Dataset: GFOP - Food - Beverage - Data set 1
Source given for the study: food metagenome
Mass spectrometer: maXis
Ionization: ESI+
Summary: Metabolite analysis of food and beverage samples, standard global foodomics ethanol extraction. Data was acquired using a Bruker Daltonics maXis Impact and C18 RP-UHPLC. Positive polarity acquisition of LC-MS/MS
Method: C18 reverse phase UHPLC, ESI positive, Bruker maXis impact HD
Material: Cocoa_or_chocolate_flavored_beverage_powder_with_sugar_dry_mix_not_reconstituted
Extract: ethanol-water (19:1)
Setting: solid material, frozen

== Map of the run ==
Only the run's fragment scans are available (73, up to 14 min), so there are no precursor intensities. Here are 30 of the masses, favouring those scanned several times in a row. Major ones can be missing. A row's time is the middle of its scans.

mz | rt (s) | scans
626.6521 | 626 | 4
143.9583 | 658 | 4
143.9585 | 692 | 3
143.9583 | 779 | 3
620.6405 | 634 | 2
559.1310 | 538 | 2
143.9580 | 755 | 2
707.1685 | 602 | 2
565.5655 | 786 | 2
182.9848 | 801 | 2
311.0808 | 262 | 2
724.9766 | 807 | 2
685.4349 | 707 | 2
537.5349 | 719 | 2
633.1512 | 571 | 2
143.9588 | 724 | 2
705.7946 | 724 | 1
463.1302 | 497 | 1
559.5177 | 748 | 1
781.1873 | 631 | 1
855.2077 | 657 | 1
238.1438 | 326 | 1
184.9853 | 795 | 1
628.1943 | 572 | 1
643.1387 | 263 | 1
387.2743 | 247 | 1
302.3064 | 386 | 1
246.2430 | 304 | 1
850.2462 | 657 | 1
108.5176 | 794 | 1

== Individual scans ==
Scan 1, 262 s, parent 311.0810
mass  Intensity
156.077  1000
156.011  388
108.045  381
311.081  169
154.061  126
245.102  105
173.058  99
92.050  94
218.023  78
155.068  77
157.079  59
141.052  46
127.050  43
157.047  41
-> [M+H]+ of C12H14N4O4S, probably Sulfadimethoxine, COc1cc(NS(=O)(=O)c2ccc(N)cc2)nc(OC)n1. Confidence 0.79. Likely class: Benzene and substituted derivatives.
Possible structures for C12H14N4O4S [M+H]+ (probability): Sulfadimethoxine, COc1cc(NS(=O)(=O)c2ccc(N)cc2)nc(OC)n1, p=0.79; sulphamoprine, COc1cc(OC)nc(NS(=O)(=O)c2ccc(N)cc2)n1, p=0.09; Sulfadoxine, COc1ncnc(NS(=O)(=O)c2ccc(N)cc2)c1OC, p=0.05; none of these, p=0.07
Peak assignments: 92.050 = C6H6N+ (*c1ccc(N)cc1); 108.045 = C6H6NO+; 127.050 = C5H7N2O2+ (C7H8N2O2S lost); 154.061 = C6H8N3O2+ (*Nc1cc(OC)nc(OC)n1); 156.011 = C6H6NO2S+ (*S(=O)(=O)c1ccc(N)cc1); 156.077 = C6H10N3O2+ (*Nc1cc(OC)nc(OC)n1); 218.023 = C6H8N3O4S+ (*S(=O)(=O)Nc1cc(OC)nc(OC)n1); 245.102 = C12H13N4O2+ (H2O2S lost); 311.081 = C12H15N4O4S+ (precursor)

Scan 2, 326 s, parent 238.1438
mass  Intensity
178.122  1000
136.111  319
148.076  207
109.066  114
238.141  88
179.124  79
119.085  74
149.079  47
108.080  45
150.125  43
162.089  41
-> Likely formula C13H19NO3 ([M+H]+, ion C13H20NO3+). Confidence 0.88.
Peak assignments: 108.080 = C7H10N+ (C6H10O3 lost); 109.066 = C7H9O+ (C6H11NO2 lost); 119.085 = C9H11+ (C4H9NO3 lost); 148.076 = C9H10NO+ (C4H10O2 lost); 178.122 = C11H16NO+ (C2H4O2 lost)

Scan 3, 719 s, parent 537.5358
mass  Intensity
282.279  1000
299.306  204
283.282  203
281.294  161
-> Tentatively N-[2-(hexadecanoylamino)ethyl]hexadecanamide, CCCCCCCCCCCCCCCC(=O)NCCNC(=O)CCCCCCCCCCCCCCC or a related isomer (C34H68N2O2, [M+H]+). Confidence 0.68. Likely class: Fatty Acyls.
Peak assignments: 281.294 = C18H37N2+; 282.279 = C18H36NO+; 299.306 = C18H39N2O+

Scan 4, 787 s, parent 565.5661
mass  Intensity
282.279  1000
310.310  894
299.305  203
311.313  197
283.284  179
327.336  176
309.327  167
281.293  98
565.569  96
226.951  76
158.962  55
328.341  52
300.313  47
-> Tentatively N-[2-(hexadecanoylamino)ethyl]octadecanamide, CCCCCCCCCCCCCCCCCC(=O)NCCNC(=O)CCCCCCCCCCCCCCC or a related isomer (C36H72N2O2, [M+H]+). Confidence 0.63. Likely class: Fatty Acyls.
Peak assignments: 281.293 = C18H37N2+; 282.279 = C18H36NO+; 299.305 = C18H39N2O+; 309.327 = C20H41N2+; 310.310 = C20H40NO+; 327.336 = C20H43N2O+; 565.569 = C36H73N2O2+ (precursor)

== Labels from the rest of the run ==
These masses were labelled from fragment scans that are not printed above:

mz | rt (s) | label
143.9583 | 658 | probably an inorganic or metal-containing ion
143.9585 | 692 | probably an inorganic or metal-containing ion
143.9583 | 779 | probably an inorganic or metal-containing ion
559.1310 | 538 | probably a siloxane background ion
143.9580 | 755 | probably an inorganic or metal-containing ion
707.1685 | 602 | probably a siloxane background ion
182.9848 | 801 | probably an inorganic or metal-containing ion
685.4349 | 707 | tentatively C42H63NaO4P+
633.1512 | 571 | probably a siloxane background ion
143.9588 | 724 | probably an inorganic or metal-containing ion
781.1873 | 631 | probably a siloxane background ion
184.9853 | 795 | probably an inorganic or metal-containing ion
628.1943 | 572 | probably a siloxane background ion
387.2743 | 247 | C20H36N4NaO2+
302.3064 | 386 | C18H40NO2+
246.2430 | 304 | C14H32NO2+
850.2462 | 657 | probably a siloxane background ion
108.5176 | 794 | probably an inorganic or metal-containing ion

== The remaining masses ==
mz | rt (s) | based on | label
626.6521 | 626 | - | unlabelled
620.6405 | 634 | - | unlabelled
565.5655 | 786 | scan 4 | tentatively N-[2-(hexadecanoylamino)ethyl]octadecanamide or an isomer, C36H72N2O2 [M+H]+, usually a lab contaminant
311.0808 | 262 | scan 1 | likely Sulfadimethoxine, C12H14N4O4S [M+H]+, often an added standard
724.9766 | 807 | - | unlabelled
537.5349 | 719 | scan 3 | tentatively N-[2-(hexadecanoylamino)ethyl]hexadecanamide or an isomer, C34H68N2O2 [M+H]+, usually a lab contaminant
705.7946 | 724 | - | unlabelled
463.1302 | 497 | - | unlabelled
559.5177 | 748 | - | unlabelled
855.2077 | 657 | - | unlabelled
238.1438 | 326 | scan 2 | probably C13H19NO3 [M+H]+
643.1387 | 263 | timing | probably [2M+Na]+ of the molecule that gives 311.0808 (likely Sulfadimethoxine), often an added standard

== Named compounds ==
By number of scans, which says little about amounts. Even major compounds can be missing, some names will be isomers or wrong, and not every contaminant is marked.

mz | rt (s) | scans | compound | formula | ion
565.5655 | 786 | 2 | tentatively N-[2-(hexadecanoylamino)ethyl]octadecanamide or an isomer, usually a lab contaminant | C36H72N2O2 | [M+H]+
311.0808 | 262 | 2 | likely Sulfadimethoxine, often an added standard | C12H14N4O4S | [M+H]+
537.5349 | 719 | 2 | tentatively N-[2-(hexadecanoylamino)ethyl]hexadecanamide or an isomer, usually a lab contaminant | C34H68N2O2 | [M+H]+